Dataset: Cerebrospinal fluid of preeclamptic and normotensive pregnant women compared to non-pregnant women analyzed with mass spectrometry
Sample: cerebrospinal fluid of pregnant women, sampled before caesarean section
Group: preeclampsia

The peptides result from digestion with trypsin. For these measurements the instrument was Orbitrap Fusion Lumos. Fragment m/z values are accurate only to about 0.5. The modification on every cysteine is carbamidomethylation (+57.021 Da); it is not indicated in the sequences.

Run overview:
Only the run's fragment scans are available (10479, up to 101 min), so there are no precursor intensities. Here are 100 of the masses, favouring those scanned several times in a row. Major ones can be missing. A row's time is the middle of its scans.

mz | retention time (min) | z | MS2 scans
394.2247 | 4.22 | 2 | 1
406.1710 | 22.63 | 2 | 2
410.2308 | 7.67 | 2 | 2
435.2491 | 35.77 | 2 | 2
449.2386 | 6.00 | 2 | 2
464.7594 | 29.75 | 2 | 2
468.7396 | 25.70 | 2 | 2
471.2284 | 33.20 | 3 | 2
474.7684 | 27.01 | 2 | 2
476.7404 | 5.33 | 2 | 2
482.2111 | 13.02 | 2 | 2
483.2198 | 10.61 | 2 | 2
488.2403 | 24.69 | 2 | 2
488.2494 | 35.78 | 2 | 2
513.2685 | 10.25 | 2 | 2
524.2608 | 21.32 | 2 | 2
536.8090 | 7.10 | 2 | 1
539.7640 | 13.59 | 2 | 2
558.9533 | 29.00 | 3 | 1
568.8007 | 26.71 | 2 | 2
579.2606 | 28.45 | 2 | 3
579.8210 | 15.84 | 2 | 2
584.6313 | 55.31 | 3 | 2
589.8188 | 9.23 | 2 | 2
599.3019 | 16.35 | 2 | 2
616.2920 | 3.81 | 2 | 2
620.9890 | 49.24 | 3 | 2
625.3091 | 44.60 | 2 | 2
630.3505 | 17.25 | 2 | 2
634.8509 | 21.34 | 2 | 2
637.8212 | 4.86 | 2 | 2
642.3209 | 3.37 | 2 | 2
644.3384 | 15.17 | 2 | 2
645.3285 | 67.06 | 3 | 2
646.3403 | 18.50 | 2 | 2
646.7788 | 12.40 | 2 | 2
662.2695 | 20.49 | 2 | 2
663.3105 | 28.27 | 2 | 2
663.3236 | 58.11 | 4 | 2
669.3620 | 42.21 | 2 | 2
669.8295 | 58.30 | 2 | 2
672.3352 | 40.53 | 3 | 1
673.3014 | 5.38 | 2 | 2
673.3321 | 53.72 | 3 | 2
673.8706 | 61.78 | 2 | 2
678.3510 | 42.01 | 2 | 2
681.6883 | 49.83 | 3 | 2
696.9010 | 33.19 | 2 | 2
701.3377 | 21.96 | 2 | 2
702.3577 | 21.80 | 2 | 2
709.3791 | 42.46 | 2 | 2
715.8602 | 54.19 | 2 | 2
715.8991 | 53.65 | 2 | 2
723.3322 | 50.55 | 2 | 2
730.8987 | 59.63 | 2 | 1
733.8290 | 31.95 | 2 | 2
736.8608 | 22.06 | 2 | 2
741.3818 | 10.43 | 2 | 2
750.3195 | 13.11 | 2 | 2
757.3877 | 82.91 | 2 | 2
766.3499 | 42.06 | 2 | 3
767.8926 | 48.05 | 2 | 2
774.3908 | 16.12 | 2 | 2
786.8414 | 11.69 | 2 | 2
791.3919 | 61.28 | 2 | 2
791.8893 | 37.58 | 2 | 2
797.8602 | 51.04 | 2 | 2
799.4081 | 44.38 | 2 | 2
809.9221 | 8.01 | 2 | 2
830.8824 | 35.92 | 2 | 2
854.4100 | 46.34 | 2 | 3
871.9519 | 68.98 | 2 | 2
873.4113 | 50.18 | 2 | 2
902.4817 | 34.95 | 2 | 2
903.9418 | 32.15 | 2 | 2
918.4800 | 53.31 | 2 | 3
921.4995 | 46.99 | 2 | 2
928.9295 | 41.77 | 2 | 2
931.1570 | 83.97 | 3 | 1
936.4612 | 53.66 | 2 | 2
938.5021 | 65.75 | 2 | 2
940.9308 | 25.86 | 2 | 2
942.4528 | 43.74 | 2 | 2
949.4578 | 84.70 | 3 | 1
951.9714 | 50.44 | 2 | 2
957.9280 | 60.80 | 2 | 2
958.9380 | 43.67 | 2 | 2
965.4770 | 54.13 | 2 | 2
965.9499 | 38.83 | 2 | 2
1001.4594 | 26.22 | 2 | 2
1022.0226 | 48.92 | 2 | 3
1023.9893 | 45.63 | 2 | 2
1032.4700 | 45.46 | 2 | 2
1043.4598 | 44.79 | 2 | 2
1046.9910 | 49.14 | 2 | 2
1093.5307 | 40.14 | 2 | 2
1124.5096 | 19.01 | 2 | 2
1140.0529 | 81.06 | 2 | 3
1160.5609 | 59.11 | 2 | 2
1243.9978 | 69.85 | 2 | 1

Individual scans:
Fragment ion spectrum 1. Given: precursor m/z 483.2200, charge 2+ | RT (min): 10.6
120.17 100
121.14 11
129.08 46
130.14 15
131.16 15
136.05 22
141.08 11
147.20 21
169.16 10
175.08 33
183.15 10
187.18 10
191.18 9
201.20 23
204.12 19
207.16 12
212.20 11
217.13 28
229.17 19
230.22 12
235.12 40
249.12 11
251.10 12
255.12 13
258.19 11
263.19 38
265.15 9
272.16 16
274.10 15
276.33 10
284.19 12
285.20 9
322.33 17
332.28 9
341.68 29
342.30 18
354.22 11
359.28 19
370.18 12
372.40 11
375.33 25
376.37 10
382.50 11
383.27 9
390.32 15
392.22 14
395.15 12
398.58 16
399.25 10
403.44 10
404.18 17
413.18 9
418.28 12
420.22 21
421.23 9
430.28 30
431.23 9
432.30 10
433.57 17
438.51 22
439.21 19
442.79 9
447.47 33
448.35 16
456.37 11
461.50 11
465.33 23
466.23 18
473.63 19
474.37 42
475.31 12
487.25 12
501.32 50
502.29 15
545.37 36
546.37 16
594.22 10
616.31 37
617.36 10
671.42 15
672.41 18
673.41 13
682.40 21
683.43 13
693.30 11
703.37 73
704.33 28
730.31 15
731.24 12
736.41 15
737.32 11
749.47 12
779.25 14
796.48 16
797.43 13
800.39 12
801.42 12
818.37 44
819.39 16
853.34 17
Best match: FDSDAASPR
How sure: 99%
Protein: HLA class I histocompatibility antigen, C alpha chain (HLA-C, P10321) (or a close relative)
Assignments: y1+ (175.08) | a2+ (235.12) | b2+ (263.19) | y2+ (272.16) | y3+ (359.28) | y4+ (430.28) | y4+ isotope (431.23) | precursor-H2O++ (474.37) | y5+ (501.32) | y5+ isotope (502.29) | y6+ (616.31) | y6+ isotope (617.36) | y7+ (703.37) | y7+ isotope (704.33) | y8-H2O+ (800.39) | y8+ (818.37) | y8+ isotope (819.39)

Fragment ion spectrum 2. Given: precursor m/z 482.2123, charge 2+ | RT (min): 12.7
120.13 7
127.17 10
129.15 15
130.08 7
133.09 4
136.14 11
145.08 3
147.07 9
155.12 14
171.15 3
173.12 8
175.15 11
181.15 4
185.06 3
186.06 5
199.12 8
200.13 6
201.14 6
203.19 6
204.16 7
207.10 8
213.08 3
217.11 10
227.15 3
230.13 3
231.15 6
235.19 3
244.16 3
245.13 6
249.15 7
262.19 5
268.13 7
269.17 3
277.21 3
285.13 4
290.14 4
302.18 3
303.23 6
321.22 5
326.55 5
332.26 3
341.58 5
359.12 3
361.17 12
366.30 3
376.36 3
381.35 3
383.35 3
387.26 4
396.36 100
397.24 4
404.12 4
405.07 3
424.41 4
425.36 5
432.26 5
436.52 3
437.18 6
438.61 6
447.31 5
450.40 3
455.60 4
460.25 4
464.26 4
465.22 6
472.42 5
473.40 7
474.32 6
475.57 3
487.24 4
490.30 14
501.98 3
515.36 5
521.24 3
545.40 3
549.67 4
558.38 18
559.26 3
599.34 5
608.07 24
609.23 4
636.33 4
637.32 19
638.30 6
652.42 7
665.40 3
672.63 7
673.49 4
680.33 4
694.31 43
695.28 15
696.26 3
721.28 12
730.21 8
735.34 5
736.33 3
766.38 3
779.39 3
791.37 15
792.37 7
Best match: GDPGFEGER
How sure: 99%
Protein: Collagen alpha-1(VI) chain (COL6A1, P12109)
Assignments: F immonium (120.13) | a2+ (145.08) | b2-H2O+ (155.12) | b2+ (173.12) | y1+ (175.15) | y3+ (361.17) | y7++ (396.36) | y4+ (490.30) | y5+ (637.32) | y5+ isotope (638.30) | y6+ (694.31) | y6+ isotope (695.28) | y7+ (791.37) | y7+ isotope (792.37)

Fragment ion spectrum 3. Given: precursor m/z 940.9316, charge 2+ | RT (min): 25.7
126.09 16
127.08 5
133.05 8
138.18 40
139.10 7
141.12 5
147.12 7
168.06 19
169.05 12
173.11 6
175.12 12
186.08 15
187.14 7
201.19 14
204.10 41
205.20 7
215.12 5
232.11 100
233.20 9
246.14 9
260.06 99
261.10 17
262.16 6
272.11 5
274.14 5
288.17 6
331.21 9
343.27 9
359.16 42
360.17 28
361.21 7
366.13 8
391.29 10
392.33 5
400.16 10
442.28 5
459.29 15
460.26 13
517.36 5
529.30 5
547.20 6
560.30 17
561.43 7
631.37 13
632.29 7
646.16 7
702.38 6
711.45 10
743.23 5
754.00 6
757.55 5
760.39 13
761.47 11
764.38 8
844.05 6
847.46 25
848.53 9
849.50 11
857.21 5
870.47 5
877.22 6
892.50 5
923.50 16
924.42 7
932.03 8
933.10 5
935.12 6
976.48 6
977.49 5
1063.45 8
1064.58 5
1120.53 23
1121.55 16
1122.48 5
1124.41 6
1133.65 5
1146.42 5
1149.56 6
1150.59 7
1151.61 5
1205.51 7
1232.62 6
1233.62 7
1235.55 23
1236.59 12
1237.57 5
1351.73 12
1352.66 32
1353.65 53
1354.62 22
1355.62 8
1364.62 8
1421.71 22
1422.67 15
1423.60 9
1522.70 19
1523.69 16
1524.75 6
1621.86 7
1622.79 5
Best match: CVVTGEDGSESEATVNVK
How sure: 99%
Protein: Neural cell adhesion molecule 1 (NCAM1, P13591)
Assignments: a1+ (133.05) | y1+ (147.12) | a2+ (232.11) | y2+ (246.14) | b2+ (260.06) | a3+ (331.21) | y3-NH3+ (343.27) | b3+ (359.16) | y3+ (360.17) | y3+ isotope (361.21) | y4+ (459.29) | b4+ (460.26) | b5+ (517.36) | y5+ (560.30) | y5+ isotope (561.43) | y6+ (631.37) | b6+ (646.16) | y14++ (711.45) | b7-H2O+ (743.23) | y7+ (760.39) | y8+ (847.46) | y8+ isotope (848.53) | precursor-H2O++ (932.03) | y9+ (976.48) | y10+ (1063.45) | y10+ isotope (1064.58) | y11+ (1120.53) | y11+ isotope (1121.55) | y12+ (1235.55) | y12+ isotope (1236.59) | y13+ (1364.62) | y14+ (1421.71) | y14+ isotope (1422.67) | y15+ (1522.70) | y15+ isotope (1523.69) | y16+ (1621.86) | y16+ isotope (1622.79)

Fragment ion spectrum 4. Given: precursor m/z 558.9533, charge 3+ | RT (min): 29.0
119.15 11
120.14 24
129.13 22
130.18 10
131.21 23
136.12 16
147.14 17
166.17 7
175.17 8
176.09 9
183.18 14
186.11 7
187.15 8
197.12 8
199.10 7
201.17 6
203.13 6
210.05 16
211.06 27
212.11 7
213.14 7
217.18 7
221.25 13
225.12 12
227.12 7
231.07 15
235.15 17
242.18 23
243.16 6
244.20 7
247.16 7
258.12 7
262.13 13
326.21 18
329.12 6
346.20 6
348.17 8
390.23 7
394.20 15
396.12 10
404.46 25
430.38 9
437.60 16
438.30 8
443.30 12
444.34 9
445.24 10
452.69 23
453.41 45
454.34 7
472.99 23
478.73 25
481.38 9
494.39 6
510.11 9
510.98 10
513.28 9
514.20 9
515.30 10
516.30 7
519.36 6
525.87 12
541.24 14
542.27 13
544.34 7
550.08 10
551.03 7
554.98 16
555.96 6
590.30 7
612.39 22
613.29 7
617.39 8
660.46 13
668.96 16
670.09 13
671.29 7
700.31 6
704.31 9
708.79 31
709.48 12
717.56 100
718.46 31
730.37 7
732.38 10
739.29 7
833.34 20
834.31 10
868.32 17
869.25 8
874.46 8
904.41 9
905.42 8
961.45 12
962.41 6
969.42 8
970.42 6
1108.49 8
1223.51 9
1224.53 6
Best match: LQPLDFKENAEQSR
How sure: 99%
Protein: Antithrombin-III (SERPINC1, P01008)
Assignments: F immonium (120.14) | y1+ (175.17) | b2-NH3+ (225.12) | b2+ (242.18) | y2-H2O+ (244.20) | y2+ (262.13) | y3+ (390.23) | y12+++ (478.73) | y8++ (481.38) | y4+ (519.36) | y9++ (554.98) | y5+ (590.30) | y10++ (612.39) | y11++ (668.96) | y6+ (704.31) | y12-H2O++ or y12-NH3++ (708.79) | y12++ (717.56) | y7+ (833.34) | y7+ isotope (834.31) | y8+ (961.45) | y8+ isotope (962.41) | y9+ (1108.49) | y10+ (1223.51) | y10+ isotope (1224.53)

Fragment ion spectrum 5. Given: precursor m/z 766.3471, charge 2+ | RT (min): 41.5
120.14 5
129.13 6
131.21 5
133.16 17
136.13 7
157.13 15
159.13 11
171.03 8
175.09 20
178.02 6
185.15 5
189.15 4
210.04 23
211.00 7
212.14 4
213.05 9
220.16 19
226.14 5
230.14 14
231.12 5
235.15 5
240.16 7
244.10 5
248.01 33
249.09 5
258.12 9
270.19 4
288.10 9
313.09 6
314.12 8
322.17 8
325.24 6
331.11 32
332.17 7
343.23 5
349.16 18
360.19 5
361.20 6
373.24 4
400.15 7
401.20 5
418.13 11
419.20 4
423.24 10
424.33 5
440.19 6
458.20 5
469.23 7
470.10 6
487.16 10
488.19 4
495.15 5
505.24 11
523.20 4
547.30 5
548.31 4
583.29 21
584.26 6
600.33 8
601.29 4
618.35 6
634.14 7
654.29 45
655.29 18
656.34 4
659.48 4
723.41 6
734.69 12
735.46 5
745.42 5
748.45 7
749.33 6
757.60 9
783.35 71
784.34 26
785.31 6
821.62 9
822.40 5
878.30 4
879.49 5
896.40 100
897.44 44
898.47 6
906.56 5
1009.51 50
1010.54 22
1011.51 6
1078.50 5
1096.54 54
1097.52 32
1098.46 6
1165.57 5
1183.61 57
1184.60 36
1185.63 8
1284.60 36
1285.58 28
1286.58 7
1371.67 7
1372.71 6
Best match: CSTSSLLEACTFR
How sure: 99%
Protein: Serotransferrin (TF, P02787)
Assignments: F immonium (120.14) | a1+ (133.16) | y1-H2O+ (157.13) | y1+ (175.09) | a2+ (220.16) | b2-H2O+ (230.14) | b2+ (248.01) | y2+ (322.17) | b3-H2O+ (331.11) | b3+ (349.16) | b4-H2O+ (418.13) | b4-H2O+ isotope (419.20) | y3+ (423.24) | a5+ (495.15) | b5-H2O+ or y8++ (505.24) | b5+ (523.20) | y4+ (583.29) | y4+ isotope (584.26) | y5+ (654.29) | y5+ isotope (655.29) | b7+ (749.33) | precursor-H2O++ (757.60) | y6+ (783.35) | y6+ isotope (784.34) | b8+ (878.30) | y7-NH3+ (879.49) | y7+ (896.40) | y7+ isotope (897.44) | y8+ (1009.51) | y8+ isotope (1010.54) | y9-H2O+ (1078.50) | y9+ (1096.54) | y9+ isotope (1097.52) | y10-H2O+ (1165.57) | y10+ (1183.61) | y10+ isotope (1184.60) | y11+ (1284.60) | y11+ isotope (1285.58) | y12+ (1371.67) | y12+ isotope (1372.71)

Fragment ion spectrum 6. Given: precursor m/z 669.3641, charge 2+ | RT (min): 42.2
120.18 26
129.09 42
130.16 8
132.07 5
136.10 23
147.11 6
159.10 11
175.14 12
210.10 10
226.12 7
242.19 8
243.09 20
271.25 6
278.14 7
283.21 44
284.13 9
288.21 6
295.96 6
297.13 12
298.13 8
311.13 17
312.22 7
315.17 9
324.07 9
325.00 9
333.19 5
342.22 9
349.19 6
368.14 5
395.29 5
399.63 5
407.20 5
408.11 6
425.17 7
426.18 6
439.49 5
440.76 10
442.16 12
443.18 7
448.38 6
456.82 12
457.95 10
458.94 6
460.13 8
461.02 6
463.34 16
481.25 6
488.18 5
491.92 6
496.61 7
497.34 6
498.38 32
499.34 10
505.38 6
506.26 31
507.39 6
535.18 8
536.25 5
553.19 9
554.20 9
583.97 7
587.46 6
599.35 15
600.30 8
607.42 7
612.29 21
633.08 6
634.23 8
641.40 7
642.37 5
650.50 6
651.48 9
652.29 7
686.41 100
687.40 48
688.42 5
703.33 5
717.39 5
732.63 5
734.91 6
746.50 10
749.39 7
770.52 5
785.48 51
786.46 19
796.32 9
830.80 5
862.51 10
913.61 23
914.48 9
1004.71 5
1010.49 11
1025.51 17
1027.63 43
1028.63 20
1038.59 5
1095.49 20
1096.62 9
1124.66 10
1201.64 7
Best match: FYNQVSTPLLR
How sure: 99%
Protein: Inter-alpha-trypsin inhibitor heavy chain H2 (ITIH2, P19823)
Assignments: Y immonium (136.10) | y1+ (175.14) | y2-NH3+ (271.25) | a2+ (283.21) | y2+ (288.21) | b2+ (311.13) | b3-H2O+ (407.20) | b3-NH3+ (408.11) | b3+ (425.17) | y4-NH3+ (481.25) | y4+ (498.38) | y4+ isotope (499.34) | b4-H2O+ (535.18) | b4+ (553.19) | y5+ (599.35) | y5+ isotope (600.30) | b5-H2O+ (634.23) | b5+ (652.29) | y6+ (686.41) | y6+ isotope (687.40) | y7+ (785.48) | y7+ isotope (786.46) | y8+ (913.61) | y8+ isotope (914.48) | y9+ (1027.63) | y9+ isotope (1028.63)

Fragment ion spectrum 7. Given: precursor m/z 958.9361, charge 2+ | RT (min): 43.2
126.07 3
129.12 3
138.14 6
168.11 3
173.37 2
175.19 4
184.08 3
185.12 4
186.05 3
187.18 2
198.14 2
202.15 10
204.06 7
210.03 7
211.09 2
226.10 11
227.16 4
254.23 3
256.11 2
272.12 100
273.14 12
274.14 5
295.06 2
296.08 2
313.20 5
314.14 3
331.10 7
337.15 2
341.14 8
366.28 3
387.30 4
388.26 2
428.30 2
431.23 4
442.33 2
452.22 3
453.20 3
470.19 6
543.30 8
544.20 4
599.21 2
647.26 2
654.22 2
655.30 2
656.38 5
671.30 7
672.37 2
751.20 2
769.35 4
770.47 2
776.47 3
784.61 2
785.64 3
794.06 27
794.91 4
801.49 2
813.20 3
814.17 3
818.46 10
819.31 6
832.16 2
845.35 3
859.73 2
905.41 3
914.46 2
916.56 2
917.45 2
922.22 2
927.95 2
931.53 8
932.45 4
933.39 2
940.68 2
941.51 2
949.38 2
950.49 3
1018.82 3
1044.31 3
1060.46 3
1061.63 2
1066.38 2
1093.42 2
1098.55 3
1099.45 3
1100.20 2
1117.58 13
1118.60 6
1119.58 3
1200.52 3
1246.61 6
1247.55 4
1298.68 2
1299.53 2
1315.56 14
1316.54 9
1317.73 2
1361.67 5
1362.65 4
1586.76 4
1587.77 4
Best match: NSEPQDEGELFQGVDPR
How sure: 99%
Protein: Neurosecretory protein VGF (VGF, O15240)
Assignments: y1+ (175.19) | b2-H2O+ (184.08) | b2-NH3+ (185.12) | b2+ (202.15) | y2-H2O+ (254.23) | y2+ (272.12) | b3-H2O+ (313.20) | b3+ (331.10) | y3+ (387.30) | b4+ (428.30) | y5+ (543.30) | y5+ isotope (544.20) | b6-NH3+ (654.22) | y14++ (794.06) | y7+ (818.46) | y7+ isotope (819.31) | y8-NH3+ (914.46) | y8+ (931.53) | y8+ isotope (932.45) | y9+ (1060.46) | y9+ isotope (1061.63) | y10+ (1117.58) | y10+ isotope (1118.60) | y12+ (1361.67) | y12+ isotope (1362.65) | y14+ (1586.76) | y14+ isotope (1587.77)

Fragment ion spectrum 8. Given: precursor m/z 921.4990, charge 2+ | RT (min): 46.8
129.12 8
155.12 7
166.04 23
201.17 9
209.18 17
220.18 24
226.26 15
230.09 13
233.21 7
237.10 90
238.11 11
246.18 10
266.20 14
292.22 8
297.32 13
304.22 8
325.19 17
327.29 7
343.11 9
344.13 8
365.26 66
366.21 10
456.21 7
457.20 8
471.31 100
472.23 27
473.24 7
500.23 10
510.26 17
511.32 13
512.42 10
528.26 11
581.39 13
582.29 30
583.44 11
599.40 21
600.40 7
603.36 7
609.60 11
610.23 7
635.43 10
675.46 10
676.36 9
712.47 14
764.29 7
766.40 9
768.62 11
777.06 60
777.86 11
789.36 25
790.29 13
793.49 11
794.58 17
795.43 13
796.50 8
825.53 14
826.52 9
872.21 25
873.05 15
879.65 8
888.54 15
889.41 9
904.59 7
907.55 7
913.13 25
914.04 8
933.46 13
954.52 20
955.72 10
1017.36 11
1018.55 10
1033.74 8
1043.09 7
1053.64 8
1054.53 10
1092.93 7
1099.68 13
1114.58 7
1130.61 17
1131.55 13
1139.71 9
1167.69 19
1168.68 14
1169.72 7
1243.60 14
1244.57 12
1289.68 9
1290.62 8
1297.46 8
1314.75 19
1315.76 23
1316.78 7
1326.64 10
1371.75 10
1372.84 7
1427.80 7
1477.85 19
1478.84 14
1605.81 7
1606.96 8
Best match: VHQYFNVELIQPGAVK
How sure: 99%
Protein: Complement C3 (C3, P01024)
Assignments: y1-H2O+ (129.12) | a2+ (209.18) | b2+ (237.10) | y2+ (246.18) | b3+ (365.26) | b3+ isotope (366.21) | y5+ (471.31) | y5+ isotope (472.23) | a4+ (500.23) | b4-H2O+ (510.26) | b4+ (528.26) | y6-H2O+ (581.39) | y6+ (599.40) | y6+ isotope (600.40) | b5+ (675.46) | y7+ (712.47) | b6+ (789.36) | b6+ isotope (790.29) | y8+ (825.53) | y8+ isotope (826.52) | y15++ (872.21) | b7+ (888.54) | b7+ isotope (889.41) | y9+ (954.52) | y9+ isotope (955.72) | b8+ (1017.36) | y10+ (1053.64) | b9+ (1130.61) | b9+ isotope (1131.55) | y11+ (1167.69) | y11+ isotope (1168.68) | b10+ (1243.60) | b10+ isotope (1244.57) | y12+ (1314.75) | b11+ (1371.75) | b11+ isotope (1372.84) | y13+ (1477.85) | y13+ isotope (1478.84) | y14+ (1605.81) | y14+ isotope (1606.96)

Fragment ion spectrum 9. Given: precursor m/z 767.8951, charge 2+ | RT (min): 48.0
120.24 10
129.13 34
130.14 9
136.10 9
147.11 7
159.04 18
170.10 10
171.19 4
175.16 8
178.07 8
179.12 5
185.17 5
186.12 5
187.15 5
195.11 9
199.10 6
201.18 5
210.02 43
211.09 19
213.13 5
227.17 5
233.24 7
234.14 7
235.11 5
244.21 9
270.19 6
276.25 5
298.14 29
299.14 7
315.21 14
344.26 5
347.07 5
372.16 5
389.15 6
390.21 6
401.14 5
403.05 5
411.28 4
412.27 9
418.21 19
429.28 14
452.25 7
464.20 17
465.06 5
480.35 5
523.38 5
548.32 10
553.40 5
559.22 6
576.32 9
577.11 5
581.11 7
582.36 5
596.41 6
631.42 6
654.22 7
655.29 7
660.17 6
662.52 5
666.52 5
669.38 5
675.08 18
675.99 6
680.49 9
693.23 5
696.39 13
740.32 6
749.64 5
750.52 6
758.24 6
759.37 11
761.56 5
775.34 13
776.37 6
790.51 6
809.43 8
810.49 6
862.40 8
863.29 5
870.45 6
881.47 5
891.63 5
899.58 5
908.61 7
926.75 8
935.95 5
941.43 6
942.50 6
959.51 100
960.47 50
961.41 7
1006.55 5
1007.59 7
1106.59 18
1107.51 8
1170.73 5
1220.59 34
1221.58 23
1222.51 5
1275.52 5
Best match: WKNFPSPVDAAFR
How sure: 99%
Protein: Hemopexin (HPX, P02790)
Assignments: F immonium (120.24) | y1+ (175.16) | b2-NH3+ (298.14) | b2+ (315.21) | b3-H2O+ (411.28) | b3-NH3+ (412.27) | b3+ (429.28) | y4+ (464.20) | y4+ isotope (465.06) | a4+ (548.32) | b4-NH3+ (559.22) | b4+ (576.32) | b5-H2O+ (655.29) | y12++ (675.08) | y7+ (775.34) | y7+ isotope (776.37) | y8+ (862.40) | y8+ isotope (863.29) | y9-H2O+ (941.43) | y9+ (959.51) | y9+ isotope (960.47) | y10+ (1106.59) | y10+ isotope (1107.51) | y11+ (1220.59) | y11+ isotope (1221.58)

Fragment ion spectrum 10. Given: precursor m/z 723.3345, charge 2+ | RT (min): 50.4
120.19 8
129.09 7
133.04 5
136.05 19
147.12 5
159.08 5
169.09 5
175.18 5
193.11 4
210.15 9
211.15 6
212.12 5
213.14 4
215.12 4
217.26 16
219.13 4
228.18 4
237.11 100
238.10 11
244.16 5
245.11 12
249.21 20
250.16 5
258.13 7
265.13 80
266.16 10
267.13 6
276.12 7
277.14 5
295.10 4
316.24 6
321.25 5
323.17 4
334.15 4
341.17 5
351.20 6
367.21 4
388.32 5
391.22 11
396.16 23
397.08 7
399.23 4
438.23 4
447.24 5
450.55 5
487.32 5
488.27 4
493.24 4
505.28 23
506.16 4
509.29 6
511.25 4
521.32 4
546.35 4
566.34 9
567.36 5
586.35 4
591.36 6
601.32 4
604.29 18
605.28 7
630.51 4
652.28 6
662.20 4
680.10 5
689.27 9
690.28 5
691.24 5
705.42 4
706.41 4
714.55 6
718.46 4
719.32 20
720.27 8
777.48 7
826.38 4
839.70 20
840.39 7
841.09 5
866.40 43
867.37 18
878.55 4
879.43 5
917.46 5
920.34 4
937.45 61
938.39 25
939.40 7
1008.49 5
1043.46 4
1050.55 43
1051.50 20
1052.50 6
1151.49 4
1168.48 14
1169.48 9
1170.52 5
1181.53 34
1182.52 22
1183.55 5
Best match: TYMLAFDVNDEK
How sure: 99%
Protein: Alpha-1-acid glycoprotein 1 (ORM1, P02763)
Assignments: F immonium (120.19) | y1-H2O+ (129.09) | Y immonium (136.05) | y1+ (147.12) | a2+ (237.11) | y2-H2O+ (258.13) | b2+ (265.13) | y2+ (276.12) | y3+ (391.22) | b3+ (396.16) | b3+ isotope (397.08) | y4-H2O+ (487.32) | y4+ (505.28) | y4+ isotope (506.16) | b4+ (509.29) | y5-H2O+ (586.35) | y5+ (604.29) | y5+ isotope (605.28) | y6+ (719.32) | y6+ isotope (720.27) | y7+ (866.40) | y7+ isotope (867.37) | y8+ (937.45) | y8+ isotope (938.39) | y9+ (1050.55) | y9+ isotope (1051.50) | y10+ (1181.53) | y10+ isotope (1182.52)

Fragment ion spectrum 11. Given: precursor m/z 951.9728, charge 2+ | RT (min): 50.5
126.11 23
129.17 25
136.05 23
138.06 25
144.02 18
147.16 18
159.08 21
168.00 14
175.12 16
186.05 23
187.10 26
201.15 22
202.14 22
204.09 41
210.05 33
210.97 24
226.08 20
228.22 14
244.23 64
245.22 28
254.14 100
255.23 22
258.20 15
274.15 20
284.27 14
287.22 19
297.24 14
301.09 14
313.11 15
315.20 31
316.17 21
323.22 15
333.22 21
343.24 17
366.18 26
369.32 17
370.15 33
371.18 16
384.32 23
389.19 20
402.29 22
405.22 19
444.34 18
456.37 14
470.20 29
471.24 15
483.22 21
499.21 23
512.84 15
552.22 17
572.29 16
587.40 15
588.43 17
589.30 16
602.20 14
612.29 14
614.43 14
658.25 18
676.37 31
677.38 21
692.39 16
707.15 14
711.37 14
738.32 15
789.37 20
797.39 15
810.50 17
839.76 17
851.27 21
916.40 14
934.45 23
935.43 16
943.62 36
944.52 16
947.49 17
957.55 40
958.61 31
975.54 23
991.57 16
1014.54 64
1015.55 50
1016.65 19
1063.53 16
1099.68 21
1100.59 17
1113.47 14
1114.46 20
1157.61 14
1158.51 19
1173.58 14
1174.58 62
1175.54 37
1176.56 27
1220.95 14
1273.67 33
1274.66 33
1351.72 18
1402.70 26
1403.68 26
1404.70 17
Best match: SGGLSVEVCGPALSQQWK
How sure: 99%
Protein: Polypeptide N-acetylgalactosaminyltransferase 2 (GALNT2, Q10471)
Assignments: y1-H2O+ (129.17) | y1+ (147.16) | W immonium (159.08) | b3+ (202.14) | a4+ (287.22) | b4-H2O+ (297.24) | b4+ (315.20) | y2+ (333.22) | b5+ (402.29) | b6-H2O+ (483.22) | y4-NH3+ (572.29) | y4+ (589.30) | b7-H2O+ (612.29) | y5+ (676.37) | b8-H2O+ (711.37) | y6+ (789.37) | y8+ (957.55) | y9+ (1014.54) | y9+ isotope (1015.55) | b12+ (1114.46) | y10-NH3+ (1157.61) | y10+ (1174.58) | y10+ isotope (1175.54) | y11+ (1273.67) | y11+ isotope (1274.66) | y12+ (1402.70) | y12+ isotope (1403.68)

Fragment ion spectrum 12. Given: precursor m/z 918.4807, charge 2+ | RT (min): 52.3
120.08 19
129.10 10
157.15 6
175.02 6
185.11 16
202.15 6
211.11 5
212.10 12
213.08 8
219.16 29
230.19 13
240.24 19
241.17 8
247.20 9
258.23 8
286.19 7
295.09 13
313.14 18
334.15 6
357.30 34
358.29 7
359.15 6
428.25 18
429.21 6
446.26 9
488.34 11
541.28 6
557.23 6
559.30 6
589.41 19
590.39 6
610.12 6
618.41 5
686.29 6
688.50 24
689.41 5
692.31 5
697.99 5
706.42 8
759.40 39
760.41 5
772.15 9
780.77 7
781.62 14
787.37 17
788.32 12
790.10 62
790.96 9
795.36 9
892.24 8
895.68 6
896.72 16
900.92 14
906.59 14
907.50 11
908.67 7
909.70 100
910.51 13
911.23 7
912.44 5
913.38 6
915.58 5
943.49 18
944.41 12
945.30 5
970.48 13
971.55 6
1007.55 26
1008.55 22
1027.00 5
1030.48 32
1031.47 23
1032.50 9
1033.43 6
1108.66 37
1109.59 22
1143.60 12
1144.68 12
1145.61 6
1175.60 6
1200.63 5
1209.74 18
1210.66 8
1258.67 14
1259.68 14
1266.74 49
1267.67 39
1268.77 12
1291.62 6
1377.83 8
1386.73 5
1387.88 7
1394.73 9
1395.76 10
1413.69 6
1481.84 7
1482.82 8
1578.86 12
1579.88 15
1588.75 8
Best match: QEPSQGTTTFAVTSILR
How sure: 99%
Protein: Immunoglobulin heavy constant alpha 1 (IGHA1, P01876)
Assignments: F immonium (120.08) | y1-H2O+ (157.15) | y1+ (175.02) | a2+ (230.19) | b2-H2O+ (240.24) | b2+ (258.23) | y4+ (488.34) | y5+ (589.41) | y5+ isotope (590.39) | b6-NH3+ (610.12) | y6+ (688.50) | y6+ isotope (689.41) | y13++ (697.99) | y7+ (759.40) | y7+ isotope (760.41) | y15++ (790.10) | y8+ (906.59) | precursor-H2O++ (909.70) | b9-NH3+ (913.38) | y9+ (1007.55) | y10+ (1108.66) | y10+ isotope (1109.59) | y11+ (1209.74) | y11+ isotope (1210.66) | y12+ (1266.74) | y12+ isotope (1267.67) | y13-NH3+ (1377.83) | y13+ (1394.73) | y14+ (1481.84) | y14+ isotope (1482.82) | y15+ (1578.86)

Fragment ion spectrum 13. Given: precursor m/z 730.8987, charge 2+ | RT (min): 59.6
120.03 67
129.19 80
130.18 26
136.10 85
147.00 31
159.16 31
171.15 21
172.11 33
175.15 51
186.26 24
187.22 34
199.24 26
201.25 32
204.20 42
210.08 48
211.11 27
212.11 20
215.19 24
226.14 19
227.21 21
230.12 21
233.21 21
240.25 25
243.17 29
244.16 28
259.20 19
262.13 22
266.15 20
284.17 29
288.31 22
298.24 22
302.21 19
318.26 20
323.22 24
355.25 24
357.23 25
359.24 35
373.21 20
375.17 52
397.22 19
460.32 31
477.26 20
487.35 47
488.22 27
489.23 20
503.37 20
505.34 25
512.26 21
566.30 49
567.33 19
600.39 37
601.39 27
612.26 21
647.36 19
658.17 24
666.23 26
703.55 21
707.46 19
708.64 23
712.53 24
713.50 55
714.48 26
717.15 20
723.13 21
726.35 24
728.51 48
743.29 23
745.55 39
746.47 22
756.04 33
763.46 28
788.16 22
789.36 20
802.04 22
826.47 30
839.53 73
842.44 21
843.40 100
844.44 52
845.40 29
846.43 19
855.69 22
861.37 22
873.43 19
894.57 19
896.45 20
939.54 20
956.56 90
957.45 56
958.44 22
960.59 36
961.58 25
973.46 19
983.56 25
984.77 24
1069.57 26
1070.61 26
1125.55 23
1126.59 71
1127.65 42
Best match: GNYGLLDQIQALR
How sure: 99%
Protein: Neuroligin-4, X-linked (NLGN4X, Q8N0W4) (or a close relative)
Assignments: Y immonium (136.10) | b2+ (172.11) | y1+ (175.15) | y2+ (288.31) | y3+ (359.24) | b4-NH3+ (375.17) | a5+ (477.26) | y4+ (487.35) | b5+ (505.34) | y5+ (600.39) | y6+ (728.51) | y7+ (843.40) | y7+ isotope (844.44) | b8+ (861.37) | y8-NH3+ (939.54) | y8+ (956.56) | y8+ isotope (957.45) | y9+ (1069.57) | y10+ (1126.59) | y10+ isotope (1127.65)

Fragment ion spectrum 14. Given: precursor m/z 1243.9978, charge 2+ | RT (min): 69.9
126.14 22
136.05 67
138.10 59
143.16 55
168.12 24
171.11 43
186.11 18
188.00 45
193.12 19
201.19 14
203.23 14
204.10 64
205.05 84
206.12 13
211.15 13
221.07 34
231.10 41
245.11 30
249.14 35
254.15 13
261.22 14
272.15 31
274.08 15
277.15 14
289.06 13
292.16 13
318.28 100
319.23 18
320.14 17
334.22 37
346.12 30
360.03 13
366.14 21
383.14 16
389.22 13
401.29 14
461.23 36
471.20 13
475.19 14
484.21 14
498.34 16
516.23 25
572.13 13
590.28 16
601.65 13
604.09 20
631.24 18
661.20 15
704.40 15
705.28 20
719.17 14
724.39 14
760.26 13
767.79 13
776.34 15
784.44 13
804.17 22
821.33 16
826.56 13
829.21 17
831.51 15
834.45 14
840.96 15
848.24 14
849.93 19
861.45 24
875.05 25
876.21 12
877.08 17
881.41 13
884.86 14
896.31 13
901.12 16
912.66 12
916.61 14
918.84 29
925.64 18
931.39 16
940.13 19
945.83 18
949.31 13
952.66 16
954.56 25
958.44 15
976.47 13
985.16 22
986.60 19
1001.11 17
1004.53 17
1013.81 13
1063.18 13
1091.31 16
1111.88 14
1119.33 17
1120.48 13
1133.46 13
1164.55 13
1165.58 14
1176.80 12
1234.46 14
Best match: AVTEDDEDEDDDKEDEVGYIW
How sure: 99%
Protein: Testican-1 (SPOCK1, Q08629)
Assignments: Y immonium (136.05) | a2+ (143.16) | b2+ (171.11) | y1+ (205.05) | b3-H2O+ (254.15) | b3+ (272.15) | y2+ (318.28) | b4-H2O+ (383.14) | b4+ (401.29) | b5+ (516.23) | b6+ (631.24) | b7+ (760.26) | y7+ (881.41) | b10+ (1119.33) | b11+ (1234.46)

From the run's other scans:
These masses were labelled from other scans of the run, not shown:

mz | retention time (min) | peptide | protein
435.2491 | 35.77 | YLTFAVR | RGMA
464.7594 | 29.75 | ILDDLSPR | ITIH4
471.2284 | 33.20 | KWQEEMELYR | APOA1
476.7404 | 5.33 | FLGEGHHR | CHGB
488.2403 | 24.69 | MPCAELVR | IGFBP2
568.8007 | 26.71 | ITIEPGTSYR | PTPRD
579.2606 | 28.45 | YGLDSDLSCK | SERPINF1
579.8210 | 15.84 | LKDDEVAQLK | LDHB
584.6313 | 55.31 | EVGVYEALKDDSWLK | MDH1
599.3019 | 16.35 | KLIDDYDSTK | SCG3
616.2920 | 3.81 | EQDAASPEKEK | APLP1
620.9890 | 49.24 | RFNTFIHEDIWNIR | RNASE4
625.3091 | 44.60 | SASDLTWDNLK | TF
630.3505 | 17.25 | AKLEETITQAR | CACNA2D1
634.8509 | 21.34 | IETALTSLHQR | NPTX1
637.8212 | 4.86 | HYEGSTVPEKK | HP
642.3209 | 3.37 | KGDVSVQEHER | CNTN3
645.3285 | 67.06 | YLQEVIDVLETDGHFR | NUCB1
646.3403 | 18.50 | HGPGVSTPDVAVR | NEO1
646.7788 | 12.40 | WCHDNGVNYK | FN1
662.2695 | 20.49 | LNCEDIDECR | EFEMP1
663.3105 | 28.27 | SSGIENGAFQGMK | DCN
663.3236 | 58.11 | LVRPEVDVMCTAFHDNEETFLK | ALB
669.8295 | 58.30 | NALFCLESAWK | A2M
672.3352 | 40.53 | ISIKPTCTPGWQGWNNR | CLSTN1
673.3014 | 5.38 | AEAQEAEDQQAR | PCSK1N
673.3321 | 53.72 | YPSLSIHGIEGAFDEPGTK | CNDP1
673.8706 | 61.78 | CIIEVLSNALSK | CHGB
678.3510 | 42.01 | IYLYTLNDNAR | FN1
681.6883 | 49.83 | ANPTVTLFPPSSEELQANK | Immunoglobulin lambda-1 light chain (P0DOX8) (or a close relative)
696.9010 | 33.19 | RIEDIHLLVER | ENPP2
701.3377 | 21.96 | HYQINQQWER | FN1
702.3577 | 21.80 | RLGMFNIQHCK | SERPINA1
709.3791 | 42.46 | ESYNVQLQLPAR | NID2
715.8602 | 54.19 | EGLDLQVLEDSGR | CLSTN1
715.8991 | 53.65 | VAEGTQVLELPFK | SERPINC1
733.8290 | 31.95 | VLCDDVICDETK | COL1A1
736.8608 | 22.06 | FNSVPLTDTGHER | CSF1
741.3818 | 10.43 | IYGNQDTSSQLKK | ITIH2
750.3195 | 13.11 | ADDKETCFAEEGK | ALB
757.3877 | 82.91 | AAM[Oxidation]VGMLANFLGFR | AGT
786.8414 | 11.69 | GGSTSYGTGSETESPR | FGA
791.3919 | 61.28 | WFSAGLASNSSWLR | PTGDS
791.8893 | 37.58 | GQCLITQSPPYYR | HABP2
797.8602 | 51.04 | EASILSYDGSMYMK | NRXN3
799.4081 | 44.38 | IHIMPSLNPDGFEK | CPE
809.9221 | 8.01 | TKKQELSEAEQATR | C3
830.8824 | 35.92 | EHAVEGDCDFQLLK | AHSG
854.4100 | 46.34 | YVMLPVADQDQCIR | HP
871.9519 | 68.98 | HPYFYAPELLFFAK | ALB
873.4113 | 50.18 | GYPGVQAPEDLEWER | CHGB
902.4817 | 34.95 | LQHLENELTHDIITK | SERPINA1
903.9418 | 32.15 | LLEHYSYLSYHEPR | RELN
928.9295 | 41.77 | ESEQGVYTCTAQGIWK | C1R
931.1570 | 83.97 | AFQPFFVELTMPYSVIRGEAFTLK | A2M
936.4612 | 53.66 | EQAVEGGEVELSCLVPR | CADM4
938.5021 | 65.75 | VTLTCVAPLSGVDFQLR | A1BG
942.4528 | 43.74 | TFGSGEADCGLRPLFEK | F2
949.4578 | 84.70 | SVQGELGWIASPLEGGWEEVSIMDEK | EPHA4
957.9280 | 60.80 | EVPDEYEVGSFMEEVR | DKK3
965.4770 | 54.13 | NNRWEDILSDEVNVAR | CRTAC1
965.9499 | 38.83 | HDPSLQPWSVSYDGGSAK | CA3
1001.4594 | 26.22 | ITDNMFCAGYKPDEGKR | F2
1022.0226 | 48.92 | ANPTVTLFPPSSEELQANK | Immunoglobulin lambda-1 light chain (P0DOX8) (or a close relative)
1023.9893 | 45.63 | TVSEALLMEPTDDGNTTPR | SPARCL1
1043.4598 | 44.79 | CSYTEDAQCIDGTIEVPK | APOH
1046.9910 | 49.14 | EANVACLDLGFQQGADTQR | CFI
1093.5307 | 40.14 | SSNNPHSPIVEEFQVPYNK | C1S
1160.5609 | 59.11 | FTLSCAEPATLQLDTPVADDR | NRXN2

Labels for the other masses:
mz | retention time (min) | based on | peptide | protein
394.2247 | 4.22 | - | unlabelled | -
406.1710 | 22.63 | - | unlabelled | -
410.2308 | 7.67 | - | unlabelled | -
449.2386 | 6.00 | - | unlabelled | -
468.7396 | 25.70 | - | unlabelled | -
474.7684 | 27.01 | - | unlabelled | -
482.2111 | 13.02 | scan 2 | GDPGFEGER | COL6A1
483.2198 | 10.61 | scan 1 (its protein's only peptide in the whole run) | FDSDAASPR | HLA-C (or a close relative) (rests on one peptide)
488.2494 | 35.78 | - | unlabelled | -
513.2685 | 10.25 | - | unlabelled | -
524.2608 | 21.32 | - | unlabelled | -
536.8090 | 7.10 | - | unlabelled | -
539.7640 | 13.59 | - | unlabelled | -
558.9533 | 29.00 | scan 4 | LQPLDFKENAEQSR | SERPINC1
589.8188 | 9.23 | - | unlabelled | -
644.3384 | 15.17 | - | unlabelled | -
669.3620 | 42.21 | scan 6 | FYNQVSTPLLR | ITIH2
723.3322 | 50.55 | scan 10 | TYMLAFDVNDEK | ORM1
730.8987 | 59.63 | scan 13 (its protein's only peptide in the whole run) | GNYGLLDQIQALR | NLGN4X (or a close relative) (rests on one peptide)
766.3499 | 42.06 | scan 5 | CSTSSLLEACTFR | TF
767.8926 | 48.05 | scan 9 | WKNFPSPVDAAFR | HPX
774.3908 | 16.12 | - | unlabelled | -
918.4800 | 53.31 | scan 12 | QEPSQGTTTFAVTSILR | IGHA1
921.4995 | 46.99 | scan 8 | VHQYFNVELIQPGAVK | C3
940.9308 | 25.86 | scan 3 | CVVTGEDGSESEATVNVK | NCAM1
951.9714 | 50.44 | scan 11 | SGGLSVEVCGPALSQQWK | GALNT2
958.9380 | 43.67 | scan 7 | NSEPQDEGELFQGVDPR | VGF
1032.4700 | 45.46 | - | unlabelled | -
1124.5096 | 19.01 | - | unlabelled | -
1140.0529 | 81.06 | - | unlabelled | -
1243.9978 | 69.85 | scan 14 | AVTEDDEDEDDDKEDEVGYIW | SPOCK1

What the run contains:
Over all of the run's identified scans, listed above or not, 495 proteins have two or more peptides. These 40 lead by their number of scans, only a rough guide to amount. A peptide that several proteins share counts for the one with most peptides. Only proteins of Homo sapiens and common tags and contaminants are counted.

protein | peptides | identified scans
Albumin (ALB, P02768) | 85 | 1124
Serotransferrin (TF, P02787) | 76 | 338
Complement C3 (C3, P01024) | 115 | 230
Prostaglandin-H2 D-isomerase (PTGDS, P41222) | 11 | 157
Cystatin-C (CST3, P01034) | 14 | 156
Alpha-2-macroglobulin (A2M, P01023) | 72 | 144
Alpha-1-antitrypsin (SERPINA1, P01009) | 37 | 143
Complement C4-B (C4B, P0C0L5) | 75 | 120
Secretogranin-1 (CHGB, P05060) | 56 | 110
Immunoglobulin gamma-1 heavy chain (P0DOX5) (or a close relative) | 22 | 102
Ceruloplasmin (CP, P00450) | 51 | 99
Fibronectin (FN1, P02751) | 67 | 91
Complement factor H (CFH, P08603) | 55 | 80
Contactin-1 (CNTN1, Q12860) | 51 | 78
IgGFc-binding protein (FCGBP, Q9Y6R7) | 64 | 76
SPARC-like protein 1 (SPARCL1, Q14515) | 37 | 73
Gelsolin (GSN, P06396) | 39 | 72
Clusterin (CLU, P10909) | 26 | 70
Apolipoprotein E (APOE, P02649) | 31 | 69
Vitamin D-binding protein (GC, P02774) | 35 | 66
Neural cell adhesion molecule L1-like protein (CHL1, O00533) | 35 | 59
Neuronal cell adhesion molecule (NRCAM, Q92823) | 34 | 58
Autotaxin (ENPP2, Q13822) | 37 | 57
Haptoglobin (HP, P00738) | 26 | 55
Immunoglobulin kappa light chain (P0DOX7) (or a close relative) | 11 | 54
Hemopexin (HPX, P02790) | 21 | 53
Plasminogen (PLG, P00747) | 34 | 48
Calsyntenin-1 (CLSTN1, O94985) | 34 | 48
Alpha-2-HS-glycoprotein (AHSG, P02765) | 11 | 44
Immunoglobulin heavy constant gamma 2 (IGHG2, P01859) | 13 | 43
Neurosecretory protein VGF (VGF, O15240) | 27 | 42
Secretogranin-3 (SCG3, Q8WXD2) | 24 | 41
Beta-Ala-His dipeptidase (CNDP1, Q96KN2) | 23 | 41
Chromogranin-A (CHGA, P10645) | 20 | 40
Angiotensinogen (AGT, P01019) | 19 | 40
Complement component C7 (C7, P10643) | 29 | 39
Pigment epithelium-derived factor (SERPINF1, P36955) | 23 | 38
Neural cell adhesion molecule 1 (NCAM1, P13591) | 22 | 38
Complement factor B (CFB, P00751) | 26 | 37
Antithrombin-III (SERPINC1, P01008) | 25 | 37

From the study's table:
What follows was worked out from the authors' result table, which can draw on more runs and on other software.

Cerebrospinal fluid proteins in preeclamptic pregnant versus non-pregnant women

Preeclampsia is a pregnancy disorder marked by new high blood pressure and organ damage, and it can progress to eclampsia with seizures, which has raised interest in whether the blood-brain barrier is affected. Cerebrospinal fluid was collected at spinal anaesthesia before caesarean section in preeclamptic women and compared with CSF from non-pregnant women collected during spinal anaesthesia for elective surgery.

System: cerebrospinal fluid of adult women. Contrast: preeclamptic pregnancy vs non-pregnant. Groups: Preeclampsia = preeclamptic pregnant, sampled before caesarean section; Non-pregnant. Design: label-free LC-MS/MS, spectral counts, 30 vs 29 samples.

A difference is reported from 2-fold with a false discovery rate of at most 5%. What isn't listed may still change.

Of 706 proteins tested, 5 were higher and 1 lower in “Preeclampsia” than in “Non-pregnant”.

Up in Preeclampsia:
gene name	protein	factor	consistent replicates
SHBG	Sex hormone-binding globulin	10x	29/30
PZP	Pregnancy zone protein	9.7x	29/30
SERPINA7	Thyroxine-binding globulin	3x	30/30

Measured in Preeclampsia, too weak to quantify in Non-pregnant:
symbol	name	replicates detected
CSH1/CSH2	Chorionic somatomammotropin hormone 1	30/30
PSG1	Pregnancy-specific beta-1-glycoprotein 1	28/30

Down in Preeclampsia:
gene name	description	factor	consistent replicates
PCOLCE	Procollagen C-endopeptidase enhancer 1	3.9x	29/30

Because the comparison is with non-pregnant women, it mixes the effects of pregnancy itself with any effect of preeclampsia. Raised proteins include sex hormone-binding globulin, pregnancy zone protein and thyroxine-binding globulin, which are oestrogen-induced plasma proteins. Placental lactogen and pregnancy-specific beta-1-glycoprotein 1 are placental products seen only in the pregnant women. Isolating changes specific to preeclampsia would require a comparison against normotensive pregnancy.